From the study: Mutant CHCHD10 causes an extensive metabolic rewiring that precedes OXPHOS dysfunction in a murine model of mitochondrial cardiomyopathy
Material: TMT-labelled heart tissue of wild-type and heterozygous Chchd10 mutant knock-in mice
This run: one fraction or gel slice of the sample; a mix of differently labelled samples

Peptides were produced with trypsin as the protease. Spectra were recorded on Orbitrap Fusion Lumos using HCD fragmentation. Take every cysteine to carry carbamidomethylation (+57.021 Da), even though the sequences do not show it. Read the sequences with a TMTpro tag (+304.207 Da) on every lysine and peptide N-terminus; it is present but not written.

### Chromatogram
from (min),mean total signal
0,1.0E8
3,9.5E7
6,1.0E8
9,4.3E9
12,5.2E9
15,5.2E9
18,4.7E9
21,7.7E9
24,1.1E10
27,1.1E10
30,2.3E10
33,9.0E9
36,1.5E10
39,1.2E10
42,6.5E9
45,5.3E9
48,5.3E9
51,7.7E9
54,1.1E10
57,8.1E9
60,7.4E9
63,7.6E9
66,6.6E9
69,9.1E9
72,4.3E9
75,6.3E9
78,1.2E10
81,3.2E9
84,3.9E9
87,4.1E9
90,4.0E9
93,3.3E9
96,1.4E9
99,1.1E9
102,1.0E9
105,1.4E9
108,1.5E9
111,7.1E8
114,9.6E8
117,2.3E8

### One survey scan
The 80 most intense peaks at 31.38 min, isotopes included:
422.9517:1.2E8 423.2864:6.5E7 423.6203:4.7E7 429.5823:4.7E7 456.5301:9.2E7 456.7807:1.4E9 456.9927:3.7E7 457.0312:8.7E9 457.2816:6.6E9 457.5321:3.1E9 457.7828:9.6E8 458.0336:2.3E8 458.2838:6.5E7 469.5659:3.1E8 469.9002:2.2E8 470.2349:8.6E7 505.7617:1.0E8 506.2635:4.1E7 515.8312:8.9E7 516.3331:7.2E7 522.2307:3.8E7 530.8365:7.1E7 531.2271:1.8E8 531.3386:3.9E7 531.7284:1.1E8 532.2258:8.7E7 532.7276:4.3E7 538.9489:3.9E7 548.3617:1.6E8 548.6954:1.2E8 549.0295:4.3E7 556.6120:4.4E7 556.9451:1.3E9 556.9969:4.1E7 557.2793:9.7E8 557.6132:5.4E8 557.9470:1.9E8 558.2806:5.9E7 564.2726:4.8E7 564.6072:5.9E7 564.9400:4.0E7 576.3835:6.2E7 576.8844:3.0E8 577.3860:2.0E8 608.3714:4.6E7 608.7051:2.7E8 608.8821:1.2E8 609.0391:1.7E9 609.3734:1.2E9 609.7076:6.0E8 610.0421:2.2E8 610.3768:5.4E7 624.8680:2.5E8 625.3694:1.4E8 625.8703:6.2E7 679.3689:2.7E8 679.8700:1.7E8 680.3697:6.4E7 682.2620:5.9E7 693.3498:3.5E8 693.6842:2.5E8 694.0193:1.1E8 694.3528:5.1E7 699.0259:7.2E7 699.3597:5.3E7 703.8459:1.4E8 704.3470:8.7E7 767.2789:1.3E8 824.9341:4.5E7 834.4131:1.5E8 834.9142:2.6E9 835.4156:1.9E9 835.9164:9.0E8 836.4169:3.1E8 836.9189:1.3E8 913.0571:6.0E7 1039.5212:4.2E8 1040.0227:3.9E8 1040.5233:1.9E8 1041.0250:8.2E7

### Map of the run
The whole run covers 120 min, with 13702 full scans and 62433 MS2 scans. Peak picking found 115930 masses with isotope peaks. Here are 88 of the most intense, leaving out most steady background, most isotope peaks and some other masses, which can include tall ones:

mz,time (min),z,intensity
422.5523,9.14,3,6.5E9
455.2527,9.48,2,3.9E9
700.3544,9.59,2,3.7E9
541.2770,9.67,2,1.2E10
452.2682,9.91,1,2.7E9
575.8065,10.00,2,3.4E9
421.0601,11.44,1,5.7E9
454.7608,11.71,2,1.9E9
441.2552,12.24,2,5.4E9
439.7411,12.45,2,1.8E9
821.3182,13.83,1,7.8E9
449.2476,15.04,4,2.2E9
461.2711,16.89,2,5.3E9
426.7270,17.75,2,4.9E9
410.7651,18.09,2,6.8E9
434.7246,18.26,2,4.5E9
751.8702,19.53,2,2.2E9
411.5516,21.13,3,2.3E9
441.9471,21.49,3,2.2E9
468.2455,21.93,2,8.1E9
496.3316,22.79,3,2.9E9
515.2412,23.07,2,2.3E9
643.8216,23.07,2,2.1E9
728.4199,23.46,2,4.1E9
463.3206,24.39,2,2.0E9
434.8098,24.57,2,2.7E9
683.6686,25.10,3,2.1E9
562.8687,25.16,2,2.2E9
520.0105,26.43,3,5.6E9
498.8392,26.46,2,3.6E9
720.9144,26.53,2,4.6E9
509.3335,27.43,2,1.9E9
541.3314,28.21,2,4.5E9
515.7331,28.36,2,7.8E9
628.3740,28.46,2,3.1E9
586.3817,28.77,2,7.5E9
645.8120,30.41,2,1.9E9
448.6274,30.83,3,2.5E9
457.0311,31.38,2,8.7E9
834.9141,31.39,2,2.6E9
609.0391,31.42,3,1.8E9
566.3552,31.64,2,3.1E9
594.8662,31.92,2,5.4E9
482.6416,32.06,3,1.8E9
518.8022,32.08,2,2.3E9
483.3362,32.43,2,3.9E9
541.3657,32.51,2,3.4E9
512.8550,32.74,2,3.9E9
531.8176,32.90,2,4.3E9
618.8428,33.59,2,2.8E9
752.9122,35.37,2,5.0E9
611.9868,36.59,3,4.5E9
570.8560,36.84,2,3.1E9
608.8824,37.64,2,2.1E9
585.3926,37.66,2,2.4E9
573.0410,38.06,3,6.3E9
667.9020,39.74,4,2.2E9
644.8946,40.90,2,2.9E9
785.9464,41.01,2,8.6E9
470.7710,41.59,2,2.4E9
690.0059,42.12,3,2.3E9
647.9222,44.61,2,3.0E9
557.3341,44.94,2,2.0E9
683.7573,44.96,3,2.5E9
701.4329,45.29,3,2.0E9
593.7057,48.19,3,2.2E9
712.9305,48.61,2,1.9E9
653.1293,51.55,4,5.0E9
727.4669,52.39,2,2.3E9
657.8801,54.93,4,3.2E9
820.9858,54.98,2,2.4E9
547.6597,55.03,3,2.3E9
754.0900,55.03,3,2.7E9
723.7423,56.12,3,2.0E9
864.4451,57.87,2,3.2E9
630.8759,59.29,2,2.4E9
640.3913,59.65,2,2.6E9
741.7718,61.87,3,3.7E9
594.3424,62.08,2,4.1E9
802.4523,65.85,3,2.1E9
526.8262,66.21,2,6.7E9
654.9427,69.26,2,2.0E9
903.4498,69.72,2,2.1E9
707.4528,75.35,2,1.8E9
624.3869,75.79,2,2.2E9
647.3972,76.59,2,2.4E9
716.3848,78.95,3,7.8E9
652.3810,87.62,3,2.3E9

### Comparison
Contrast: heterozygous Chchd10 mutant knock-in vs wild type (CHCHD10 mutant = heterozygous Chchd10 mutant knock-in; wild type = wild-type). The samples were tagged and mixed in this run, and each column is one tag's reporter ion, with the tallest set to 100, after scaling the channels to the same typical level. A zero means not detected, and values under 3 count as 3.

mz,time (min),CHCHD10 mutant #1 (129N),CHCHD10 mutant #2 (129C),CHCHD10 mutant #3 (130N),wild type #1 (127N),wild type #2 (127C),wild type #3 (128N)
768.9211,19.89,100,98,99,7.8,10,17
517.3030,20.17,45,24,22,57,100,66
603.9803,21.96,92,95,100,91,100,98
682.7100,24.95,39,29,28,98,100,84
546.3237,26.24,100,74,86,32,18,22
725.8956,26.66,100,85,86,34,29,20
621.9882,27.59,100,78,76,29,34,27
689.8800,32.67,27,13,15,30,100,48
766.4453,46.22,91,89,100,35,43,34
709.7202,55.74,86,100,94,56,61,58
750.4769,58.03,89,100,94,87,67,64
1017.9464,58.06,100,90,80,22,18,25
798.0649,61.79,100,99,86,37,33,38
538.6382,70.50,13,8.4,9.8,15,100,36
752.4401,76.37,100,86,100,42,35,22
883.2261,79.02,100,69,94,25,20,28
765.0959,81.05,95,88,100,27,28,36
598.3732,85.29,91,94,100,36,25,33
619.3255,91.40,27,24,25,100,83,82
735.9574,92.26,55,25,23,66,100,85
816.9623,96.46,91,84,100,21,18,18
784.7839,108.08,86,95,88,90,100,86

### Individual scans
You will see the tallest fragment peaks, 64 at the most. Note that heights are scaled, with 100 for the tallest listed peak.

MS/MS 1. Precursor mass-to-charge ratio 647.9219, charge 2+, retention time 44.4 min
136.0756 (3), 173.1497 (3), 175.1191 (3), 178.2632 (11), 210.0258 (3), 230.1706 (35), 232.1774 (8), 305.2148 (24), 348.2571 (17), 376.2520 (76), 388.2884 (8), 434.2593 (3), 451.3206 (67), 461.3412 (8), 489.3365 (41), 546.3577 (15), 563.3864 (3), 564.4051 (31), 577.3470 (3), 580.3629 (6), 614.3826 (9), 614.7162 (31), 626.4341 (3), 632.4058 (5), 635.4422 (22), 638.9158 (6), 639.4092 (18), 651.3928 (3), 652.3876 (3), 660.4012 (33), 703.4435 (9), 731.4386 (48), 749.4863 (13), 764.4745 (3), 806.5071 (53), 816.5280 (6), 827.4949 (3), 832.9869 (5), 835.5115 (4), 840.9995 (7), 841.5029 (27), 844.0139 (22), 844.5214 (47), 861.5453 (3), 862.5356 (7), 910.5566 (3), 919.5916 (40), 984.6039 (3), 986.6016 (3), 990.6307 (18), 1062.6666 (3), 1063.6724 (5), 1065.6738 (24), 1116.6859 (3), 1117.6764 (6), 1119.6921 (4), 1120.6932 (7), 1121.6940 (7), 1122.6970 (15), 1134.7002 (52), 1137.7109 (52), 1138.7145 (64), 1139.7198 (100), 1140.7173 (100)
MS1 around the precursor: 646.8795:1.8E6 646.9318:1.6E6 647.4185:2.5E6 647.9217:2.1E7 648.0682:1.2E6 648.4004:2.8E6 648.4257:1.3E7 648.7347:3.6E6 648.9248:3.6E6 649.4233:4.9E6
Rank 1: AIGNALK
Estimated probability: 99%
From: ATP synthase peripheral stalk subunit d, mitochondrial (Atp5pd, Q9DCX2)
Fragment annotation:
y1: 451.3206
y2: 564.4051
y3: 635.4422
y4: 749.4863
y5: 806.5071
y6: 919.5916
b1: 376.2520
b2: 489.3365
b3: 546.3577
b4: 660.4012
b5: 731.4386
b6: 844.5214
b6-17: 827.4949
a1: 348.2571
a2: 461.3412
a4: 632.4058
a5: 703.4435
a6: 816.5280
precursor-18^2: 638.9158
precursor-17^2: 639.4092
whole tag: 305.2148

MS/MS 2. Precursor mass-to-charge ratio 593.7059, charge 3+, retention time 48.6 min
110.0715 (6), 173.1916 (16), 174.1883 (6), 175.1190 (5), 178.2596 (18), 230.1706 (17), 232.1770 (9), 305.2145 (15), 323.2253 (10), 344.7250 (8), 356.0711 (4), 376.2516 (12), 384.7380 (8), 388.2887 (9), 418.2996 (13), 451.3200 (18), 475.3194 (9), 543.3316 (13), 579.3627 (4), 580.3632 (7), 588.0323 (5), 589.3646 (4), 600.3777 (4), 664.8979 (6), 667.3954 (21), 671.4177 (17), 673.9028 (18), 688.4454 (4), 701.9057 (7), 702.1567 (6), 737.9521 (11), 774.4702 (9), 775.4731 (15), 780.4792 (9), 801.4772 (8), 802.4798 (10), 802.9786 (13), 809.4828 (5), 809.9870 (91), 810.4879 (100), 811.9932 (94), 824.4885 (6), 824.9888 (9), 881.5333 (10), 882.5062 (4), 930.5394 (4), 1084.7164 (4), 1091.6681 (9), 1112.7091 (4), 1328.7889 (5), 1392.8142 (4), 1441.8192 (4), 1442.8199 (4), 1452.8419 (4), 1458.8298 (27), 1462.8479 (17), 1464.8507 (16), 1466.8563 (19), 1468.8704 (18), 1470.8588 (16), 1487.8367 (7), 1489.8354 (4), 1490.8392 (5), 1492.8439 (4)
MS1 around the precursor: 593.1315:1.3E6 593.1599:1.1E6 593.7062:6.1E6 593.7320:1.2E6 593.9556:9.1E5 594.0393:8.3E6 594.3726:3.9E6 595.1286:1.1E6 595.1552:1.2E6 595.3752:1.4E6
Rank 1: LNRPLTLSEK
Estimated probability: 99%
From: Aconitate hydratase, mitochondrial (Aco2, Q99KI0)
Fragment annotation:
y1: 451.3200
y2: 580.3632
y3: 667.3954
y4: 780.4792
y5: 881.5333
y7: 1091.6681
b1: 418.2996
b3: 688.4454
b3^2: 344.7250
b7: 1112.7091
b8^2: 600.3777
b9: 1328.7889
b9^2: 664.8979
b3-17: 671.4177
b4-17^2: 384.7380
a7: 1084.7164
precursor-17^3: 588.0323
whole tag: 305.2145

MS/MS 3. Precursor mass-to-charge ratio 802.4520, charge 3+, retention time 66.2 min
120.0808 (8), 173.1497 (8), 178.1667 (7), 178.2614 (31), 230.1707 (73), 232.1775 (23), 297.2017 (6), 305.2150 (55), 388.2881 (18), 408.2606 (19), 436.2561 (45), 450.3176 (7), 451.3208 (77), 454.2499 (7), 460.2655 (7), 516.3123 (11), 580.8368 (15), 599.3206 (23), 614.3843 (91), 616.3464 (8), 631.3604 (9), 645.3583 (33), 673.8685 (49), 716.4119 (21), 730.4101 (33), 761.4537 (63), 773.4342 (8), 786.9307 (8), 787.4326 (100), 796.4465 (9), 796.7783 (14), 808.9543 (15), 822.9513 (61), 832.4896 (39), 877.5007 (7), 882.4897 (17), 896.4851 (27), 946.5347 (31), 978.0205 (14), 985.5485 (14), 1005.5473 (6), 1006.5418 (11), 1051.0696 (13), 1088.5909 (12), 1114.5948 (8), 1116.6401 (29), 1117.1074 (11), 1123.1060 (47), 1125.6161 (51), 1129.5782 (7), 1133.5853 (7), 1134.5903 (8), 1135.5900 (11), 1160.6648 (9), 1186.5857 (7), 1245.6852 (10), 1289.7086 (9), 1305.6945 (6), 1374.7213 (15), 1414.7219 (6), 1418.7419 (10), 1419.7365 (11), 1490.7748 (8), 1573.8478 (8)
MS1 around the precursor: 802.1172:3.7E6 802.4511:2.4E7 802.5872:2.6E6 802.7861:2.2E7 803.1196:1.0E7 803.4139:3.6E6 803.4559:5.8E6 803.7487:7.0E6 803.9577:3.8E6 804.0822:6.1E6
Rank 1: MYKEEGLNAFYK
Estimated probability: 99%
From: Solute carrier family 25 member 3 (Slc25a3, Q8VEM8)
Fragment annotation:
y1: 451.3208
y2: 614.3843
y3: 761.4537
y4: 832.4896
y5: 946.5347
y7: 1116.6401
y8: 1245.6852
y9: 1374.7213
y11^2: 985.5485
b1: 436.2561
b2: 599.3206
b3^2: 516.3123
b4: 1160.6648
b4^2: 580.8368
b5: 1289.7086
b5^2: 645.3583
b6^2: 673.8685
b7^2: 730.4101
b8: 1573.8478
b8^2: 787.4326
b9^2: 822.9513
b10^2: 896.4851
b11^2: 978.0205
a1: 408.2606
precursor-18^3: 796.4465
precursor-17^3: 796.7783
imm F: 120.0808
whole tag: 305.2150

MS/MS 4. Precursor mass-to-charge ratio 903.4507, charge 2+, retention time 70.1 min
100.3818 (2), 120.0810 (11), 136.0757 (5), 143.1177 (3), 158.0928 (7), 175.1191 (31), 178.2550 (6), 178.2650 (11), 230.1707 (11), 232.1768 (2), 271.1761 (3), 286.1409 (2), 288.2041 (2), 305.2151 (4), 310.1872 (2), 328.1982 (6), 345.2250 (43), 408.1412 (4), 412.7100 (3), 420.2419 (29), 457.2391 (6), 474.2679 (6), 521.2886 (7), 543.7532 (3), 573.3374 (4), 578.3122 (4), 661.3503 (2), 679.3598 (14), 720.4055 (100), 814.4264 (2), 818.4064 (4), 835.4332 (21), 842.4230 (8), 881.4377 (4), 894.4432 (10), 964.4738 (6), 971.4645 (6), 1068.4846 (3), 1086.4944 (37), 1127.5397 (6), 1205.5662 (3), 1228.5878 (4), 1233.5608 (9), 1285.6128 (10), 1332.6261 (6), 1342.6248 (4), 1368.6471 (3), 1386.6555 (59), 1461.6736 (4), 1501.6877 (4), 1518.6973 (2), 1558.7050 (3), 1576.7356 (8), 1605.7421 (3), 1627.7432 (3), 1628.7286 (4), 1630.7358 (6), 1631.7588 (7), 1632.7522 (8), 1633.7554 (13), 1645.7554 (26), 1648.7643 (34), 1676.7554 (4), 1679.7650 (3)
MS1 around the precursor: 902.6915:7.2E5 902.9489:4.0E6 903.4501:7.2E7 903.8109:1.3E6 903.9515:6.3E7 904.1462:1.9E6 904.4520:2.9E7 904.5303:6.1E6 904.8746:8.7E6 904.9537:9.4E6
Rank 1: DTGTYEDFVEGLR
Estimated probability: 99%
From: Myosin light chain 3 (Myl3, P09542)
Fragment annotation:
y1: 175.1191
y2: 288.2041
y3: 345.2250
y4: 474.2679
y5: 573.3374
y6: 720.4055
y7: 835.4332
y8: 964.4738
y9: 1127.5397
y10: 1228.5878
y11: 1285.6128
y12: 1386.6555
b1: 420.2419
b2: 521.2886
b3: 578.3122
b4: 679.3598
b5: 842.4230
b6: 971.4645
b7: 1086.4944
b8: 1233.5608
b9: 1332.6261
b10: 1461.6736
b11: 1518.6973
y1-17: 158.0928
y2-17: 271.1761
y3-17: 328.1982
y4-17: 457.2391
y7-17: 818.4064
y12-18: 1368.6471
b4-18: 661.3503
b7-18: 1068.4846
a5: 814.4264
a8: 1205.5662
precursor-18^2: 894.4432
internal VEG: 286.1409
internal YED: 408.1412
imm F: 120.0810
imm Y: 136.0757
whole tag: 305.2151

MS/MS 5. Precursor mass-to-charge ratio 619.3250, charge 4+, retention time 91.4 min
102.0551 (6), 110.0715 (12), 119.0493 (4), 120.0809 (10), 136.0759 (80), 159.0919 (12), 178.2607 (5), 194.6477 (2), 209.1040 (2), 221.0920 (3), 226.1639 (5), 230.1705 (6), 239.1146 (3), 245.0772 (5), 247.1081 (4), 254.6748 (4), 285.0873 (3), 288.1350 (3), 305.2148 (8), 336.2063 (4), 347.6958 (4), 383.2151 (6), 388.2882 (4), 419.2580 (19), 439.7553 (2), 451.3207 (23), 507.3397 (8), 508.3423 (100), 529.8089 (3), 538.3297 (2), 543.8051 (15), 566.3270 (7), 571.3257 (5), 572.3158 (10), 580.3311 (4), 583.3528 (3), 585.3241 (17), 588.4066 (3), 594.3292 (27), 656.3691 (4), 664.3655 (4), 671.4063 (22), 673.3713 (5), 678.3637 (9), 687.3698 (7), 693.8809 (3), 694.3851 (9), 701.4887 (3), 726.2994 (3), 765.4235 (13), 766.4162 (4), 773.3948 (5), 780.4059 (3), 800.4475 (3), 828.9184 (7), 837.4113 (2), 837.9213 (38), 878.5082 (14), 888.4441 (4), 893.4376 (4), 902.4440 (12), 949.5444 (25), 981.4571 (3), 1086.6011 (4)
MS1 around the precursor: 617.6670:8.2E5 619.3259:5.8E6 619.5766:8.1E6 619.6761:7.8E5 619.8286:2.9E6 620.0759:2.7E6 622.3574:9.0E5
Rank 1: NFQALAHTWWDEYGK
Estimated probability: 99%
From: Ubiquinone biosynthesis O-methyltransferase, mitochondrial (Coq3, Q8BMS4)
Fragment annotation:
y1: 451.3207
y1^2: 226.1639
y2: 508.3423
y2^2: 254.6748
y3: 671.4063
y3^2: 336.2063
y4: 800.4475
b1: 419.2580
b2: 566.3270
b3: 694.3851
b4: 765.4235
b5: 878.5082
b6: 949.5444
b7: 1086.6011
b7^2: 543.8051
b8^2: 594.3292
b9^2: 687.3698
b10^2: 780.4059
b11^2: 837.9213
b12^2: 902.4440
b8-18^2: 585.3241
b9-18^2: 678.3637
b11-18^2: 828.9184
b12-18^2: 893.4376
a2: 538.3297
internal AH: 209.1040
internal YG: 221.0920
internal HT: 239.1146
internal DE: 245.0772
internal TW: 288.1350
imm E: 102.0551
imm H: 110.0715
imm F: 120.0809
imm Y: 136.0759
imm W: 159.0919
whole tag: 305.2148

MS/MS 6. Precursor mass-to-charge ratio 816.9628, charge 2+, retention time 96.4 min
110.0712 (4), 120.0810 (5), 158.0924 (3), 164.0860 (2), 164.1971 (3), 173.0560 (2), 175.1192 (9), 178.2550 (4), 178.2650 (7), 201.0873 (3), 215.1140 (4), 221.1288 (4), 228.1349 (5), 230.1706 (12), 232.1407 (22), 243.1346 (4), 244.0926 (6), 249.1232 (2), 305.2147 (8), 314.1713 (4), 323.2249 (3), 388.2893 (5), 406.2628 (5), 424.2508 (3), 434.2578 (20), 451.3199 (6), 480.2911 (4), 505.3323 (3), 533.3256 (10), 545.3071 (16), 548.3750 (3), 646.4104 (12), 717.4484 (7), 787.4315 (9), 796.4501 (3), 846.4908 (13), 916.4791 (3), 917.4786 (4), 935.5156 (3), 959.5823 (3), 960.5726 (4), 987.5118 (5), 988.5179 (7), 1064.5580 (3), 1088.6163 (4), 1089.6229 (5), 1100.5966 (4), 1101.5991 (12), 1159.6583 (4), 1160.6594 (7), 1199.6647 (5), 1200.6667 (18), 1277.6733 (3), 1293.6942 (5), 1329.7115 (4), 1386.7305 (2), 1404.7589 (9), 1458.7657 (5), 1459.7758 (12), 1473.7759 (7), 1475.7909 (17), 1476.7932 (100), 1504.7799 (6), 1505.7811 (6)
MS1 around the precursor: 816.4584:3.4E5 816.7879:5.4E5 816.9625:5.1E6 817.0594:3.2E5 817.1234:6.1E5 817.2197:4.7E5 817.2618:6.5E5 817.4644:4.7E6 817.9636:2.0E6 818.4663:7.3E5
Rank 1: EVLAELEALEGR
Estimated probability: 99%
From: Phosphoenolpyruvate carboxykinase [GTP], mitochondrial (Pck2, Q8BH04)
Fragment annotation:
y1: 175.1192
y2: 232.1407
y5: 545.3071
y7: 787.4315
y8: 916.4791
y9: 987.5118
y10: 1100.5966
y11: 1199.6647
b1: 434.2578
b2: 533.3256
b3: 646.4104
b4: 717.4484
b5: 846.4908
b6: 959.5823
b7: 1088.6163
b8: 1159.6583
y1-17: 158.0924
y2-17: 215.1140
a1: 406.2628
a2: 505.3323
internal LAE: 314.1713
whole tag: 305.2147
b7 13C: 1089.6229

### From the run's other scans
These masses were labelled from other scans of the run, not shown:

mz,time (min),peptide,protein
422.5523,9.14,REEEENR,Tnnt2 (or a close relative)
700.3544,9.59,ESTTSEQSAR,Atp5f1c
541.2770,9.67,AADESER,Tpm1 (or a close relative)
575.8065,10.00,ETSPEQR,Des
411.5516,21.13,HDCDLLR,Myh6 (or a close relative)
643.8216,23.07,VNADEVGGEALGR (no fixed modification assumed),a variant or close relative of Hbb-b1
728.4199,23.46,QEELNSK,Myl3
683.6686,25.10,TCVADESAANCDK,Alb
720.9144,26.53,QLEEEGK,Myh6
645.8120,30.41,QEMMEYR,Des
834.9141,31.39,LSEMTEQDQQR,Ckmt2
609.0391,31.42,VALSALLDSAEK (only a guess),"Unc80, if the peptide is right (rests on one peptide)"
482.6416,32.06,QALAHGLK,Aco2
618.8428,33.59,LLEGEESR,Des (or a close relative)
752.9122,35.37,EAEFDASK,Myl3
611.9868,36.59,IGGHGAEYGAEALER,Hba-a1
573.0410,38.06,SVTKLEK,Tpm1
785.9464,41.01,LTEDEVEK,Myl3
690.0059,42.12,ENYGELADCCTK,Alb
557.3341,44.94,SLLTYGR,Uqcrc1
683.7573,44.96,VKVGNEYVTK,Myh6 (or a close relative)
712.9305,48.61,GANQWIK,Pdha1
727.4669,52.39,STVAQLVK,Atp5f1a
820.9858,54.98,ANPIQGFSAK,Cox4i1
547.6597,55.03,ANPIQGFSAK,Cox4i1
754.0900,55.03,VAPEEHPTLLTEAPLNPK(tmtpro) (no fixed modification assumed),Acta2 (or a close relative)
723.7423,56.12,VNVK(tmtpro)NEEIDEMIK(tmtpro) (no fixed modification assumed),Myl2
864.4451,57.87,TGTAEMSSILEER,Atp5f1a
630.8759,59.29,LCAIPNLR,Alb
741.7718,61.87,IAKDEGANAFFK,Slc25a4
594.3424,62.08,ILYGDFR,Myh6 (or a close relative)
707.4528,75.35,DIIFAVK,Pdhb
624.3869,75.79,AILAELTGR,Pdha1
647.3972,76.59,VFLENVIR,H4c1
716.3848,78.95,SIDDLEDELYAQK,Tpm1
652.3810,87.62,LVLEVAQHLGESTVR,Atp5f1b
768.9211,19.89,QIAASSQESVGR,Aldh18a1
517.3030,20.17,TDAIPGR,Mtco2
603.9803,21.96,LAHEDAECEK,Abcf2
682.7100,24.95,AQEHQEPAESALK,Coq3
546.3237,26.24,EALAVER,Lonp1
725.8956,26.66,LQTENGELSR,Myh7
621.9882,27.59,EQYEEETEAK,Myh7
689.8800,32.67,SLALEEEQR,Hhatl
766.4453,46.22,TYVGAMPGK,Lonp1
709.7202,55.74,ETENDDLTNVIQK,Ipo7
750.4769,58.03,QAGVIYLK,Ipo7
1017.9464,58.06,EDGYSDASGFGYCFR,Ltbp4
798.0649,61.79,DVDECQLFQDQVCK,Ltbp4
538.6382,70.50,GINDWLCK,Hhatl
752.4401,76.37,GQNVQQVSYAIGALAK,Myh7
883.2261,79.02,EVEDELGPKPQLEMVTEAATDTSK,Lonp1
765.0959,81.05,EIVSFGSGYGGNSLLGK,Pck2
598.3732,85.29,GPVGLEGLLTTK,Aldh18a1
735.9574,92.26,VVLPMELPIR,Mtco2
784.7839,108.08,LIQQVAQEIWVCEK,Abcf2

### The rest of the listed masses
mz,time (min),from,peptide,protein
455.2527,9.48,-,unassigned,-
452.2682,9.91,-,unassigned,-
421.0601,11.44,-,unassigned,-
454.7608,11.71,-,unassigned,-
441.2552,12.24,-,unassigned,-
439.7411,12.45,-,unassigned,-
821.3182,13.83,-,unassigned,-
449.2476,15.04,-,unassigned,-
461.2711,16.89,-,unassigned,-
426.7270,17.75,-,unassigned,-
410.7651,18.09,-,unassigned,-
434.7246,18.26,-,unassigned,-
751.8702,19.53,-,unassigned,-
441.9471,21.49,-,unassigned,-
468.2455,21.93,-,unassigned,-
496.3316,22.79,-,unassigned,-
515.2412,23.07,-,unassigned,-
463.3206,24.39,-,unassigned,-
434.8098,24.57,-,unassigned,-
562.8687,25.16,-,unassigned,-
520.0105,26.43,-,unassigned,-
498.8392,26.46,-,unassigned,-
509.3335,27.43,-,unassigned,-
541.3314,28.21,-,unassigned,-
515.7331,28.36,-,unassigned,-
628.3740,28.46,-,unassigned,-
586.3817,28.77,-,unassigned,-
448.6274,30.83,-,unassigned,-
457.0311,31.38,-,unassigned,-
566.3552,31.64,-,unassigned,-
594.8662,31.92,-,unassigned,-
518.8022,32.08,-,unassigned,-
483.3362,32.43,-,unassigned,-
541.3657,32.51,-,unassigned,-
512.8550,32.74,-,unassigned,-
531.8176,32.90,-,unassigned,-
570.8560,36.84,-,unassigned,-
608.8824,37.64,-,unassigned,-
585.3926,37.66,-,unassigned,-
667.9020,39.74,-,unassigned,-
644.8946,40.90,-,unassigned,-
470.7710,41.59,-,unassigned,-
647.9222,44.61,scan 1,AIGNALK,Atp5pd
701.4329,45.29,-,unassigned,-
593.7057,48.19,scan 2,LNRPLTLSEK,Aco2
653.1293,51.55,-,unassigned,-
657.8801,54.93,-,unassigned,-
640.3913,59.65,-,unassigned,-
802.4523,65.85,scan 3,MYKEEGLNAFYK,Slc25a3
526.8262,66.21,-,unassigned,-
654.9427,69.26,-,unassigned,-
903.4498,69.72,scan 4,DTGTYEDFVEGLR,Myl3
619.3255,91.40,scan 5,NFQALAHTWWDEYGK,Coq3
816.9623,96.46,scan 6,EVLAELEALEGR,Pck2

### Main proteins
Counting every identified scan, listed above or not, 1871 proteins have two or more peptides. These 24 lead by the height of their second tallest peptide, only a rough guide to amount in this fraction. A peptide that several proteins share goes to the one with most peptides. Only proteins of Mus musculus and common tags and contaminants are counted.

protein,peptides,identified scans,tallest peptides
"Tropomyosin alpha-1 chain (Tpm1, P58771)",46,108,1.2E10 7.8E9 6.3E9
"Actin, aortic smooth muscle (Acta2, P62737) (or a close relative)",32,105,8.0E9 5.0E9 2.7E9
"Myosin light chain 3 (Myl3, P09542)",20,61,8.6E9 5.0E9 4.1E9
"Myosin-6 (Myh6, Q02566)",168,497,4.6E9 4.1E9 2.5E9
"Desmin (Des, P31001)",48,109,3.4E9 2.8E9 1.9E9
"Albumin (Alb, P07724)",31,87,2.4E9 2.3E9 2.1E9
"ATP synthase F(1) complex subunit alpha, mitochondrial (Atp5f1a, Q03265)",35,69,3.2E9 2.3E9 1.6E9
"Pyruvate dehydrogenase E1 component subunit alpha, somatic form, mitochondrial (Pdha1, P35486)",22,40,2.2E9 1.9E9 7.8E7
"Aconitate hydratase, mitochondrial (Aco2, Q99KI0)",43,95,2.2E9 1.8E9 1.7E9
"Cytochrome b-c1 complex subunit 1, mitochondrial (Uqcrc1, Q9CZ13)",20,48,2.0E9 1.4E9 7.1E8
"14-3-3 protein gamma (Ywhag, P61982)",10,15,1.7E9 1.3E9 5.7E7
"Dihydrolipoyl dehydrogenase, mitochondrial (Dld, O08749)",13,25,1.6E9 1.2E9 8.3E7
"Cytochrome c oxidase subunit NDUFA4 (Ndufa4, Q62425)",9,33,1.4E9 1.0E9 6.1E8
"Cytochrome c oxidase subunit 4 isoform 1, mitochondrial (Cox4i1, P19783)",7,21,2.4E9 9.7E8 2.3E8
"Trifunctional enzyme subunit alpha, mitochondrial (Hadha, Q8BMS1)",30,70,1.3E9 9.3E8 4.5E8
"Alpha-actinin-2 (Actn2, Q9JI91)",40,84,1.5E9 9.2E8 6.1E8
"ATP synthase peripheral stalk subunit d, mitochondrial (Atp5pd, Q9DCX2)",7,51,3.0E9 8.8E8 7.5E8
"Alpha globin 1 (Hba-a1, Q91VB8)",20,51,4.5E9 8.5E8 1.6E8
"Very long-chain specific acyl-CoA dehydrogenase, mitochondrial (Acadvl, P50544)",24,36,9.3E8 8.5E8 4.4E8
"Pyruvate dehydrogenase E1 component subunit beta, mitochondrial (Pdhb, Q9D051)",11,30,1.8E9 8.2E8 6.8E7
"Isocitrate dehydrogenase [NADP], mitochondrial (Idh2, P54071)",22,60,1.2E9 7.9E8 4.4E8
"Myosin regulatory light chain 2, ventricular/cardiac muscle isoform (Myl2, P51667)",21,78,2.0E9 7.8E8 2.7E8
"Solute carrier family 25 member 3 (Slc25a3, Q8VEM8)",10,24,2.1E9 7.8E8 3.0E8
"ADP/ATP translocase 1 (Slc25a4, P48962)",24,54,3.7E9 7.5E8 4.5E8

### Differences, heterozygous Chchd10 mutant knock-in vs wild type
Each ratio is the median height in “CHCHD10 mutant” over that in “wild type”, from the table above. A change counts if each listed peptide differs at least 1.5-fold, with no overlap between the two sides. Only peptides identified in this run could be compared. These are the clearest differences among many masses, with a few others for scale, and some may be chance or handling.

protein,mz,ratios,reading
"Delta-1-pyrroline-5-carboxylate synthase (Aldh18a1, Q9Z110)","598.3732, 768.9211","2.8, 9.9",higher in CHCHD10 mutant
"Phosphoenolpyruvate carboxykinase [GTP], mitochondrial (Pck2, Q8BH04)","816.9623, 765.0959","5.1, 3.4",higher in CHCHD10 mutant
"Lon protease homolog, mitochondrial (Lonp1, Q8CGK3)","546.3237, 883.2261, 766.4453","3.9, 3.8, 2.6",higher in CHCHD10 mutant
"Latent-transforming growth factor beta-binding protein 4 (Ltbp4, Q8K4G1)","798.0649, 1017.9464","2.7, 4.1",higher in CHCHD10 mutant
"Myosin-7 (Myh7, Q91Z83)","752.4401, 725.8956, 621.9882","2.9, 3, 2.7",higher in CHCHD10 mutant
"Importin-7 (Ipo7, Q9EPL8)","709.7202, 750.4769","1.6, 1.4",no clear change
"ATP-binding cassette sub-family F member 2 (Abcf2, Q99LE6)","784.7839, 603.9803","0.98, 0.97",no clear change
"Cytochrome c oxidase subunit 2 (Mtco2, P00405)","517.3030, 735.9574","0.36, 0.29",lower in CHCHD10 mutant
"Ubiquinone biosynthesis O-methyltransferase, mitochondrial (Coq3, Q8BMS4)","619.3255, 682.7100","0.3, 0.3",lower in CHCHD10 mutant
"Protein-cysteine N-palmitoyltransferase HHAT-like protein (Hhatl, Q9D1G3)","538.6382, 689.8800","0.27, 0.31",lower in CHCHD10 mutant

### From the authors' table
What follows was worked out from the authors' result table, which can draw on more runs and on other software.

== Heart proteome of heterozygous Chchd10 mutant knock-in mice versus wild-type mice (rows 1–308 of 1850) ==

CHCHD10 is a small protein of the mitochondrial intermembrane space whose dominant mutations cause multi-system mitochondrial disease, including cardiomyopathy. Mice carrying one copy of a pathogenic knock-in mutation in Chchd10 develop a fatal mitochondrial cardiomyopathy. Their hearts activate the mitochondrial integrated stress response, a transcriptional program that reshapes metabolism and proteostasis. Whole hearts from mutant and wild-type mice were compared by isobaric-tag mass spectrometry.

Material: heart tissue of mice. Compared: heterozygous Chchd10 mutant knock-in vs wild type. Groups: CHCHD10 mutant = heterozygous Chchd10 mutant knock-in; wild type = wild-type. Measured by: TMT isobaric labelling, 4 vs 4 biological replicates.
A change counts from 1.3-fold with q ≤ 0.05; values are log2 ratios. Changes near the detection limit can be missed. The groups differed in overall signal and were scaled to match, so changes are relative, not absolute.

Of 4817 proteins compared, 901 were higher and 949 lower in “CHCHD10 mutant” than in “wild type”.

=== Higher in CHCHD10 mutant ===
  Mthfd2 [P18155] | +2.6, 4/4 agree
  Lgals3 [P16110] | +2.6, 4/4 agree
  Gsta1 [Q6P8Q0] | +2.4, 4/4 agree
  Maoa [Q64133] | +2.2, 4/4 agree
  Myl1 [P05977] | +2.2, 4/4 agree
  Comp [Q9R0G6] | +2.1, 4/4 agree
  Gbe1 [Q9D6Y9] | +2.1, 4/4 agree
  Srxn1 [Q9D975] | +2.1, 4/4 agree
  Krt18 [P05784] | +2.1, 4/4 agree
  Myl4 [P09541] | +2.0, 4/4 agree
  Serpine1 [P22777] | +1.9, 4/4 agree
  Pir [Q9D711] | +1.9, 4/4 agree
  Fcer1g [P20491] | +1.9, 4/4 agree
  Eef1a1 [P10126] | +1.9, 4/4 agree
  Myh7 [Q91Z83] | +1.9, 4/4 agree
  Nqo1 [Q64669] | +1.8, 4/4 agree
  Mthfd1l [Q3V3R1] | +1.8, 4/4 agree
  Aldh18a1 [Q9Z110] | +1.8, 4/4 agree
  Mthfd2l [D3YZG8] | +1.8, 4/4 agree
  Ctps1 [P70698] | +1.8, 4/4 agree
  Nars1 [Q8BP47] | +1.7, 4/4 agree
  Lcp1 [Q61233] | +1.7, 4/4 agree
  Acox2 [Q9QXD1] | +1.7, 4/4 agree
  Efhd2 [Q9D8Y0] | +1.7, 4/4 agree
  Entpd5 [Q9WUZ9] | +1.6, 4/4 agree
  Avil [O88398] | +1.6, 4/4 agree
  Rtn4 [Q99P72] | +1.6, 4/4 agree
  Sqstm1 [Q64337] | +1.6, 4/4 agree
  Cyb5r1 [Q9DB73] | +1.6, 4/4 agree
  Calu [O35887] | +1.6, 4/4 agree
  Postn [Q62009] | +1.6, 4/4 agree
  Myl6b [Q8CI43] | +1.6, 4/4 agree
  Pfkp [Q9WUA3] | +1.6, 4/4 agree
  Mttp [O08601] | +1.5, 4/4 agree
  Tuba1c [P68373] | +1.5, 4/4 agree
  Gstm1 [P10649] | +1.5, 4/4 agree
  Pck2 [Q8BH04] | +1.5, 4/4 agree
  Txnrd1 [Q9JMH6] | +1.4, 4/4 agree
  Ephx1 [Q9D379] | +1.4, 4/4 agree
  Akap9 [Q70FJ1] | +1.4, 4/4 agree
  Mvp [E9Q3X0] | +1.4, 4/4 agree
  Aox1 [O54754] | +1.4, 4/4 agree
  Prkcsh [O08795] | +1.4, 4/4 agree
  Vim [P20152] | +1.4, 4/4 agree
  Aif1 [O70200] | +1.4, 4/4 agree
  Aldh1l2 [Q8K009] | +1.4, 4/4 agree
  Gars1 [Q9CZD3] | +1.4, 4/4 agree
  Hsp90aa1 [P07901] | +1.4, 4/4 agree
  Esd [Q9R0P3] | +1.4, 4/4 agree
  Dph5 [Q9CWQ0] | +1.4, 4/4 agree
  Sars1 [P26638] | +1.4, 4/4 agree
  Zbtb8os [Q505B7] | +1.4, 4/4 agree
  Vamp8 [O70404] | +1.4, 4/4 agree
  Aldh1b1 [Q9CZS1] | +1.4, 4/4 agree
  Ankrd1 [Q9CR42] | +1.4, 4/4 agree
  Hk1 [P17710] | +1.4, 4/4 agree
  Sod3 [O09164] | +1.3, 4/4 agree
  Efemp2 [Q9WVJ9] | +1.3, 4/4 agree
  Rapgef2 [Q8CHG7] | +1.3, 4/4 agree
  Ces2c [Q91WG0] | +1.3, 4/4 agree
  Stbd1 [Q8C7E7] | +1.3, 4/4 agree
  Taldo1 [Q93092] | +1.3, 4/4 agree
  Cnpy2 [Q9QXT0] | +1.3, 4/4 agree
  P4hb [P09103] | +1.3, 4/4 agree
  Lonp1 [Q8CGK3] | +1.3, 4/4 agree
  Nckap1l [Q8K1X4] | +1.3, 4/4 agree
  Myoc [O70624] | +1.3, 4/4 agree
  Hspb1 [P14602] | +1.3, 4/4 agree
  Nucb1 [Q02819] | +1.3, 4/4 agree
  Ftl1 [P29391] | +1.3, 4/4 agree
  Iah1 [Q9DB29] | +1.3, 4/4 agree
  Cars1 [Q9ER72] | +1.2, 4/4 agree
  Tmed3 [Q78IS1] | +1.2, 4/4 agree
  Tgm2 [P21981] | +1.2, 4/4 agree
  Cat [P24270] | +1.2, 4/4 agree
  Gsta3 [P30115] | +1.2, 4/4 agree
  Akr1a1 [Q9JII6] | +1.2, 4/4 agree
  Rpl3 [P27659] | +1.2, 4/4 agree
  Tgfb2 [P27090] | +1.2, 4/4 agree
  Creg1 [O88668] | +1.2, 4/4 agree
  Des [P31001] | +1.2, 4/4 agree
  Nubp1 [Q9R060] | +1.2, 4/4 agree
  Ostf1 [Q62422] | +1.2, 4/4 agree
  Igfbp7 [Q61581] | +1.2, 4/4 agree
  Acta2/Actg2 [P62737] | +1.2, 4/4 agree
  Ltbp4 [Q8K4G1] | +1.2, 4/4 agree
  Asns [Q61024] | +1.2, 4/4 agree
  Tnxb [O35452] | +1.2, 4/4 agree
  Myl6 [Q60605] | +1.2, 4/4 agree
  Cd44 [P15379] | +1.2, 4/4 agree
  Eif6 [O55135] | +1.2, 4/4 agree
  Ctsd [P18242] | +1.2, 4/4 agree
  Crip1 [P63254] | +1.2, 4/4 agree
  Gpx3 [P46412] | +1.1, 4/4 agree
  Ero1a [Q8R180] | +1.1, 4/4 agree
  Rpl37 [Q9D823] | +1.1, 4/4 agree
  Taf15 [Q8BQ46] | +1.1, 4/4 agree
  Atxn10 [P28658] | +1.1, 4/4 agree
  Fbln5 [Q9WVH9] | +1.1, 4/4 agree
  Lap3 [Q9CPY7] | +1.1, 4/4 agree
  Nppa [P05125] | +1.1, 4/4 agree
  Serf2 [P84102] | +1.1, 4/4 agree
  Trim47 [Q8C0E3] | +1.1, 4/4 agree
  Htatip2 [Q9Z2G9] | +1.1, 4/4 agree
  Dnajb11 [Q99KV1] | +1.1, 4/4 agree
  Lars1 [Q8BMJ2] | +1.1, 4/4 agree
  Cyb5a [P56395] | +1.1, 4/4 agree
  Col14a1 [Q80X19] | +1.1, 4/4 agree
  Lsp1 [P19973] | +1.1, 4/4 agree
  Rcn3 [Q8BH97] | +1.1, 4/4 agree
  Pcolce [Q61398] | +1.0, 4/4 agree
  Clu [Q06890] | +1.0, 4/4 agree
  Cbr3 [Q8K354] | +1.0, 4/4 agree
  Efemp1 [Q8BPB5] | +1.0, 4/4 agree
  Clic4 [Q9QYB1] | +1.0, 4/4 agree
  Sdf2 [Q9DCT5] | +1.0, 4/4 agree
  Blvrb [Q923D2] | +1.0, 4/4 agree
  Akr1b8 [P45377] | +1.0, 4/4 agree
  Mt1 [P02802] | +1.0, 4/4 agree
  Itgb2 [P11835] | +1.0, 4/4 agree
  Serpinb6 [Q60854] | +1.0, 4/4 agree
  M6pr [P24668] | +1.0, 4/4 agree
  Eif1ax [Q8BMJ3] | +1.0, 4/4 agree
  Tgfbi [P82198] | +1.0, 4/4 agree
  Hacl1 [Q9QXE0] | +1.0, 4/4 agree
  Hspb7 [P35385] | +1.0, 4/4 agree
  Eif1a [Q60872] | +1.0, 4/4 agree
  Hfe [P70387] | +1.0, 4/4 agree
  Ctsz [Q9WUU7] | +1.0, 4/4 agree
  Dpep1 [P31428] | +1.0, 4/4 agree
  Gyg1 [Q9R062] | +1.0, 4/4 agree
  Gsr [P47791] | +1.0, 4/4 agree
  Ace [P09470] | +1.0, 4/4 agree
  Pdcl3 [Q8BVF2] | +1.0, 4/4 agree
  Cnpy3 [Q9DAU1] | +1.0, 4/4 agree
  Selenom [Q8VHC3] | +1.0, 4/4 agree
  Rpl36a [P83882] | +1.0, 4/4 agree
  Grk5 [Q8VEB1] | +1.0, 4/4 agree
  Acot2 [Q9QYR9] | +1.0, 4/4 agree
  Hmgn3 [Q9DCB1] | +1.0, 4/4 agree
  Gstm2 [P15626] | +1.0, 4/4 agree
  Pofut2 [Q8VHI3] | +1.0, 4/4 agree
  Ubxn1 [Q922Y1] | +1.0, 4/4 agree
  Gsn [P13020] | +1.0, 4/4 agree
  Bin1 [O08539] | +1.0, 4/4 agree
  Arpc1b [Q9WV32] | +1.0, 4/4 agree
  Snx7 [Q9CY18] | +1.0, 4/4 agree
  Sorbs2 [Q3UTJ2] | +1.0, 4/4 agree
  Phgdh [Q61753] | +1.0, 4/4 agree
  Gclm [O09172] | +1.0, 4/4 agree
  Uba52 [P62984] | +1.0, 4/4 agree
  Prelp [Q9JK53] | +1.0, 4/4 agree
  Capg [P24452] | +1.0, 4/4 agree
  Aspn [Q99MQ4] | +0.9, 4/4 agree

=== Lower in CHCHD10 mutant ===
  Cox7a1 [P56392] | -2.4, 4/4 agree
  Rpl3l [E9PWZ3] | -2.2, 4/4 agree
  Slc25a4 [P48962] | -2.1, 4/4 agree
  Nnt [Q61941] | -2.1, 4/4 agree
  Slc25a31 [Q3V132] | -2.0, 4/4 agree
  Gstk1 [Q9DCM2] | -2.0, 4/4 agree
  Mt-Cyb [P00158] | -2.0, 4/4 agree
  Cox7b [P56393] | -1.9, 4/4 agree
  Cox6c [Q9CPQ1] | -1.9, 4/4 agree
  Gemin5 [Q8BX17] | -1.9, 4/4 agree
  Atp5mj [P56379] | -1.8, 4/4 agree
  Ndufb5 [Q9CQH3] | -1.8, 4/4 agree
  Atp5mk [Q78IK2] | -1.8, 4/4 agree
  Endog [O08600] | -1.8, 4/4 agree
  Ndufb1 [P0DN34] | -1.8, 4/4 agree
  Slc25a11 [Q9CR62] | -1.8, 4/4 agree
  Ppm1k [Q8BXN7] | -1.7, 4/4 agree
  Etfdh [Q921G7] | -1.7, 4/4 agree
  Cycs [P62897] | -1.7, 4/4 agree
  Mtco2 [P00405] | -1.7, 4/4 agree
  Mtfp1 [Q9CRB8] | -1.7, 4/4 agree
  Cox6a2 [P43023] | -1.7, 4/4 agree
  Sympk [Q80X82] | -1.6, 4/4 agree
  Coq6 [Q8R1S0] | -1.6, 4/4 agree
  Ndufb6 [Q3UIU2] | -1.6, 4/4 agree
  Slc25a3 [Q8VEM8] | -1.6, 4/4 agree
  Coq8a [Q60936] | -1.6, 4/4 agree
  Mpc1 [P63030] | -1.6, 4/4 agree
  Slc25a20 [Q9Z2Z6] | -1.6, 4/4 agree
  Ndufa13 [Q9ERS2] | -1.6, 4/4 agree
  Mtnd5 [P03921] | -1.6, 4/4 agree
  Mtnd4 [P03911] | -1.6, 4/4 agree
  Myot [Q9JIF9] | -1.6, 4/4 agree
  Hhatl [Q9D1G3] | -1.6, 4/4 agree
  Atp5mf [P56135] | -1.6, 4/4 agree
  Mprip [P97434] | -1.6, 4/4 agree
  Coq3 [Q8BMS4] | -1.6, 4/4 agree
  Gpt [Q8QZR5] | -1.6, 4/4 agree
  Gcdh [Q60759] | -1.6, 4/4 agree
  Sdhd [Q9CXV1] | -1.6, 4/4 agree
  mt-Nd2 [P03893] | -1.5, 4/4 agree
  Slc25a12 [Q8BH59] | -1.5, 4/4 agree
  Atp5pb [Q9CQQ7] | -1.5, 4/4 agree
  Cox4i1 [P19783] | -1.5, 4/4 agree
  Cyc1 [Q9D0M3] | -1.5, 4/4 agree
  Ndufa9 [Q9DC69] | -1.5, 4/4 agree
  Cox7c [P17665] | -1.5, 4/4 agree
  Pfkfb1/Pfkfb4 [P70266] | -1.5, 4/4 agree
  Acaa2 [Q8BWT1] | -1.5, 4/4 agree
  Uqcr10 [Q8R1I1] | -1.5, 4/4 agree
  Ndufb11 [O09111] | -1.5, 4/4 agree
  Dbt [P53395] | -1.5, 4/4 agree
  Myh3 [P13541] | -1.5, 4/4 agree
  Ndufb4 [Q9CQC7] | -1.5, 4/4 agree
  Slc25a34 [A2ADF7] | -1.5, 4/4 agree
  Zfyve19 [Q9DAZ9] | -1.5, 4/4 agree
  Uqcrq [Q9CQ69] | -1.5, 4/4 agree
  Coq10a [A0A1W2P7G5] | -1.5, 4/4 agree
  Bckdha [P50136] | -1.5, 4/4 agree
  Ndufb3 [Q9CQZ6] | -1.4, 4/4 agree
  Tmem38a [Q3TMP8] | -1.4, 4/4 agree
  Nipsnap2 [O55126] | -1.4, 4/4 agree
  Ndufc2 [Q9CQ54] | -1.4, 4/4 agree
  Ndufb10 [Q9DCS9] | -1.4, 4/4 agree
  Ndufa4 [Q62425] | -1.4, 4/4 agree
  Ndufb9 [Q9CQJ8] | -1.4, 4/4 agree
  Ndufa6 [Q9CQZ5] | -1.4, 4/4 agree
  Hook1 [Q8BIL5] | -1.4, 4/4 agree
  Cav3 [P51637] | -1.4, 4/4 agree
  Slc25a42 [Q8R0Y8] | -1.4, 4/4 agree
  Bckdhb [Q6P3A8] | -1.4, 4/4 agree
  Hadh [Q61425] | -1.4, 4/4 agree
  Ndufs7 [Q9DC70] | -1.4, 4/4 agree
  Coq7 [P97478] | -1.4, 4/4 agree
  Romo1 [P60603] | -1.4, 4/4 agree
  Cox5a [P12787] | -1.4, 4/4 agree
  Atp5c1 [A2AKU9] | -1.4, 4/4 agree
  Myh6 [Q02566] | -1.4, 4/4 agree
  Ndufb8 [Q9D6J5] | -1.4, 4/4 agree
  Coq9 [Q8K1Z0] | -1.4, 4/4 agree
  Slc25a13 [Q9QXX4] | -1.4, 4/4 agree
  Mccc1 [Q99MR8] | -1.4, 4/4 agree
  Mccc2 [Q3ULD5] | -1.3, 4/4 agree
  Abcb8 [Q9CXJ4] | -1.3, 4/4 agree
  Atp5mg [Q9CPQ8] | -1.3, 4/4 agree
  Atp5f1e [P56382] | -1.3, 4/4 agree
  Tmem143 [Q8VD26] | -1.3, 4/4 agree
  Mtco1 [P00397] | -1.3, 4/4 agree
  Hrc [G5E8J6] | -1.3, 4/4 agree
  Hadhb [Q99JY0] | -1.3, 4/4 agree
  Mgst3 [Q9CPU4] | -1.3, 4/4 agree
  Fam210a [Q8BGY7] | -1.3, 4/4 agree
  Kif5a [P33175] | -1.3, 4/4 agree
  Csl [Q80X68] | -1.3, 4/4 agree
  Sdhb [Q9CQA3] | -1.3, 4/4 agree
  Atp5f1a [Q03265] | -1.3, 4/4 agree
  Slc2a4 [P14142] | -1.3, 4/4 agree
  Tmem65 [Q4VAE3] | -1.3, 4/4 agree
  Cox6b1 [P56391] | -1.3, 4/4 agree
  Phkg1 [P07934] | -1.3, 4/4 agree
  Dlst [Q9D2G2] | -1.3, 4/4 agree
  Alas1 [Q8VC19] | -1.3, 4/4 agree
  Plin5 [Q8BVZ1] | -1.3, 4/4 agree
  Ndufa1 [O35683] | -1.3, 4/4 agree
  Ndufa11 [Q9D8B4] | -1.3, 4/4 agree
  Mmut [P16332] | -1.3, 4/4 agree
  Atp5po [Q9DB20] | -1.3, 4/4 agree
  Srl [Q7TQ48] | -1.3, 4/4 agree
  Ttn [A2ASS6] | -1.3, 4/4 agree
  Cav1 [P49817] | -1.2, 4/4 agree
  Acsl1 [P41216] | -1.2, 4/4 agree
  Rtn2 [O70622] | -1.2, 4/4 agree
  Atp2a2 [O55143] | -1.2, 4/4 agree
  Macrod1 [Q922B1] | -1.2, 4/4 agree
  Tafazzin [Q91WF0] | -1.2, 4/4 agree
  Micos13 [Q8R404] | -1.2, 4/4 agree
  Mtnd1 [P03888] | -1.2, 4/4 agree
  Slc25a51 [Q5HZI9] | -1.2, 4/4 agree
  Uqcrfs1 [Q9CR68] | -1.2, 4/4 agree
  Abcb10 [Q9JI39] | -1.2, 4/4 agree
  Cpt2 [P52825] | -1.2, 4/4 agree
  Msrb2 [Q78J03] | -1.2, 4/4 agree
  Iws1 [Q8C1D8] | -1.2, 4/4 agree
  Ndufa2 [Q9CQ75] | -1.2, 4/4 agree
  Ndufaf4 [Q9D1H6] | -1.2, 4/4 agree
  Chchd3 [Q9CRB9] | -1.2, 4/4 agree
  Acadvl [P50544] | -1.2, 4/4 agree
  Atp5me [Q06185] | -1.2, 4/4 agree
  Myh4 [Q5SX39] | -1.2, 4/4 agree
  Gpcpd1 [Q8C0L9] | -1.2, 4/4 agree
  Hadha [Q8BMS1] | -1.2, 4/4 agree
  Aqp1 [Q02013] | -1.2, 4/4 agree
  Trdn [E9Q9K5] | -1.2, 4/4 agree
  Uqcrc2 [Q9DB77] | -1.2, 4/4 agree
  Ilkap [Q8R0F6] | -1.2, 4/4 agree
  Ryr2 [E9Q401] | -1.2, 4/4 agree
  Bckdk [O55028] | -1.2, 4/4 agree
  Ndufs8 [Q8K3J1] | -1.2, 4/4 agree
  Acad10 [Q8K370] | -1.2, 4/4 agree
  Ndufa3 [Q9CQ91] | -1.1, 4/4 agree
  Ndufa10 [Q99LC3] | -1.1, 4/4 agree
  Opa3 [Q505D7] | -1.1, 4/4 agree
  Nlrx1 [Q3TL44] | -1.1, 4/4 agree
  Rtn4ip1 [Q924D0] | -1.1, 4/4 agree
  Pdgfrb [P05622] | -1.1, 4/4 agree
  Auh [Q9JLZ3] | -1.1, 4/4 agree
  Ca4 [Q64444] | -1.1, 4/4 agree
  Ndufa8 [Q9DCJ5] | -1.1, 4/4 agree
  Tubgcp3 [P58854] | -1.1, 4/4 agree
  Scg2 [Q03517] | -1.1, 4/4 agree
  Timmdc1 [Q8BUY5] | -1.1, 4/4 agree
  Ca14 [Q9WVT6] | -1.1, 4/4 agree
  Mpc2 [Q9D023] | -1.1, 4/4 agree
  Ndufb7 [Q9CR61] | -1.1, 4/4 agree

Enzymes of mitochondrial one-carbon metabolism (Mthfd2, Mthfd2l, Mthfd1l), proline and nucleotide synthesis (Aldh18a1, Ctps1) and antioxidant defence (Srxn1, Nqo1, Gsta1, Pirin) rise in the mutant, as do the fetal-type sarcomere isoforms Myh7 and Myl4. On the other side are many respiratory-chain subunits (Cox7a1, Cox6c, Ndufb5, Mt-Cyb), cytochrome c and inner-membrane carriers such as Slc25a4, Slc25a3 and Mpc1. Higher galectin-3, Fcer1g and plastin-2 may partly reflect immune-cell infiltration or remodelling of the diseased heart, not changes within cardiomyocytes.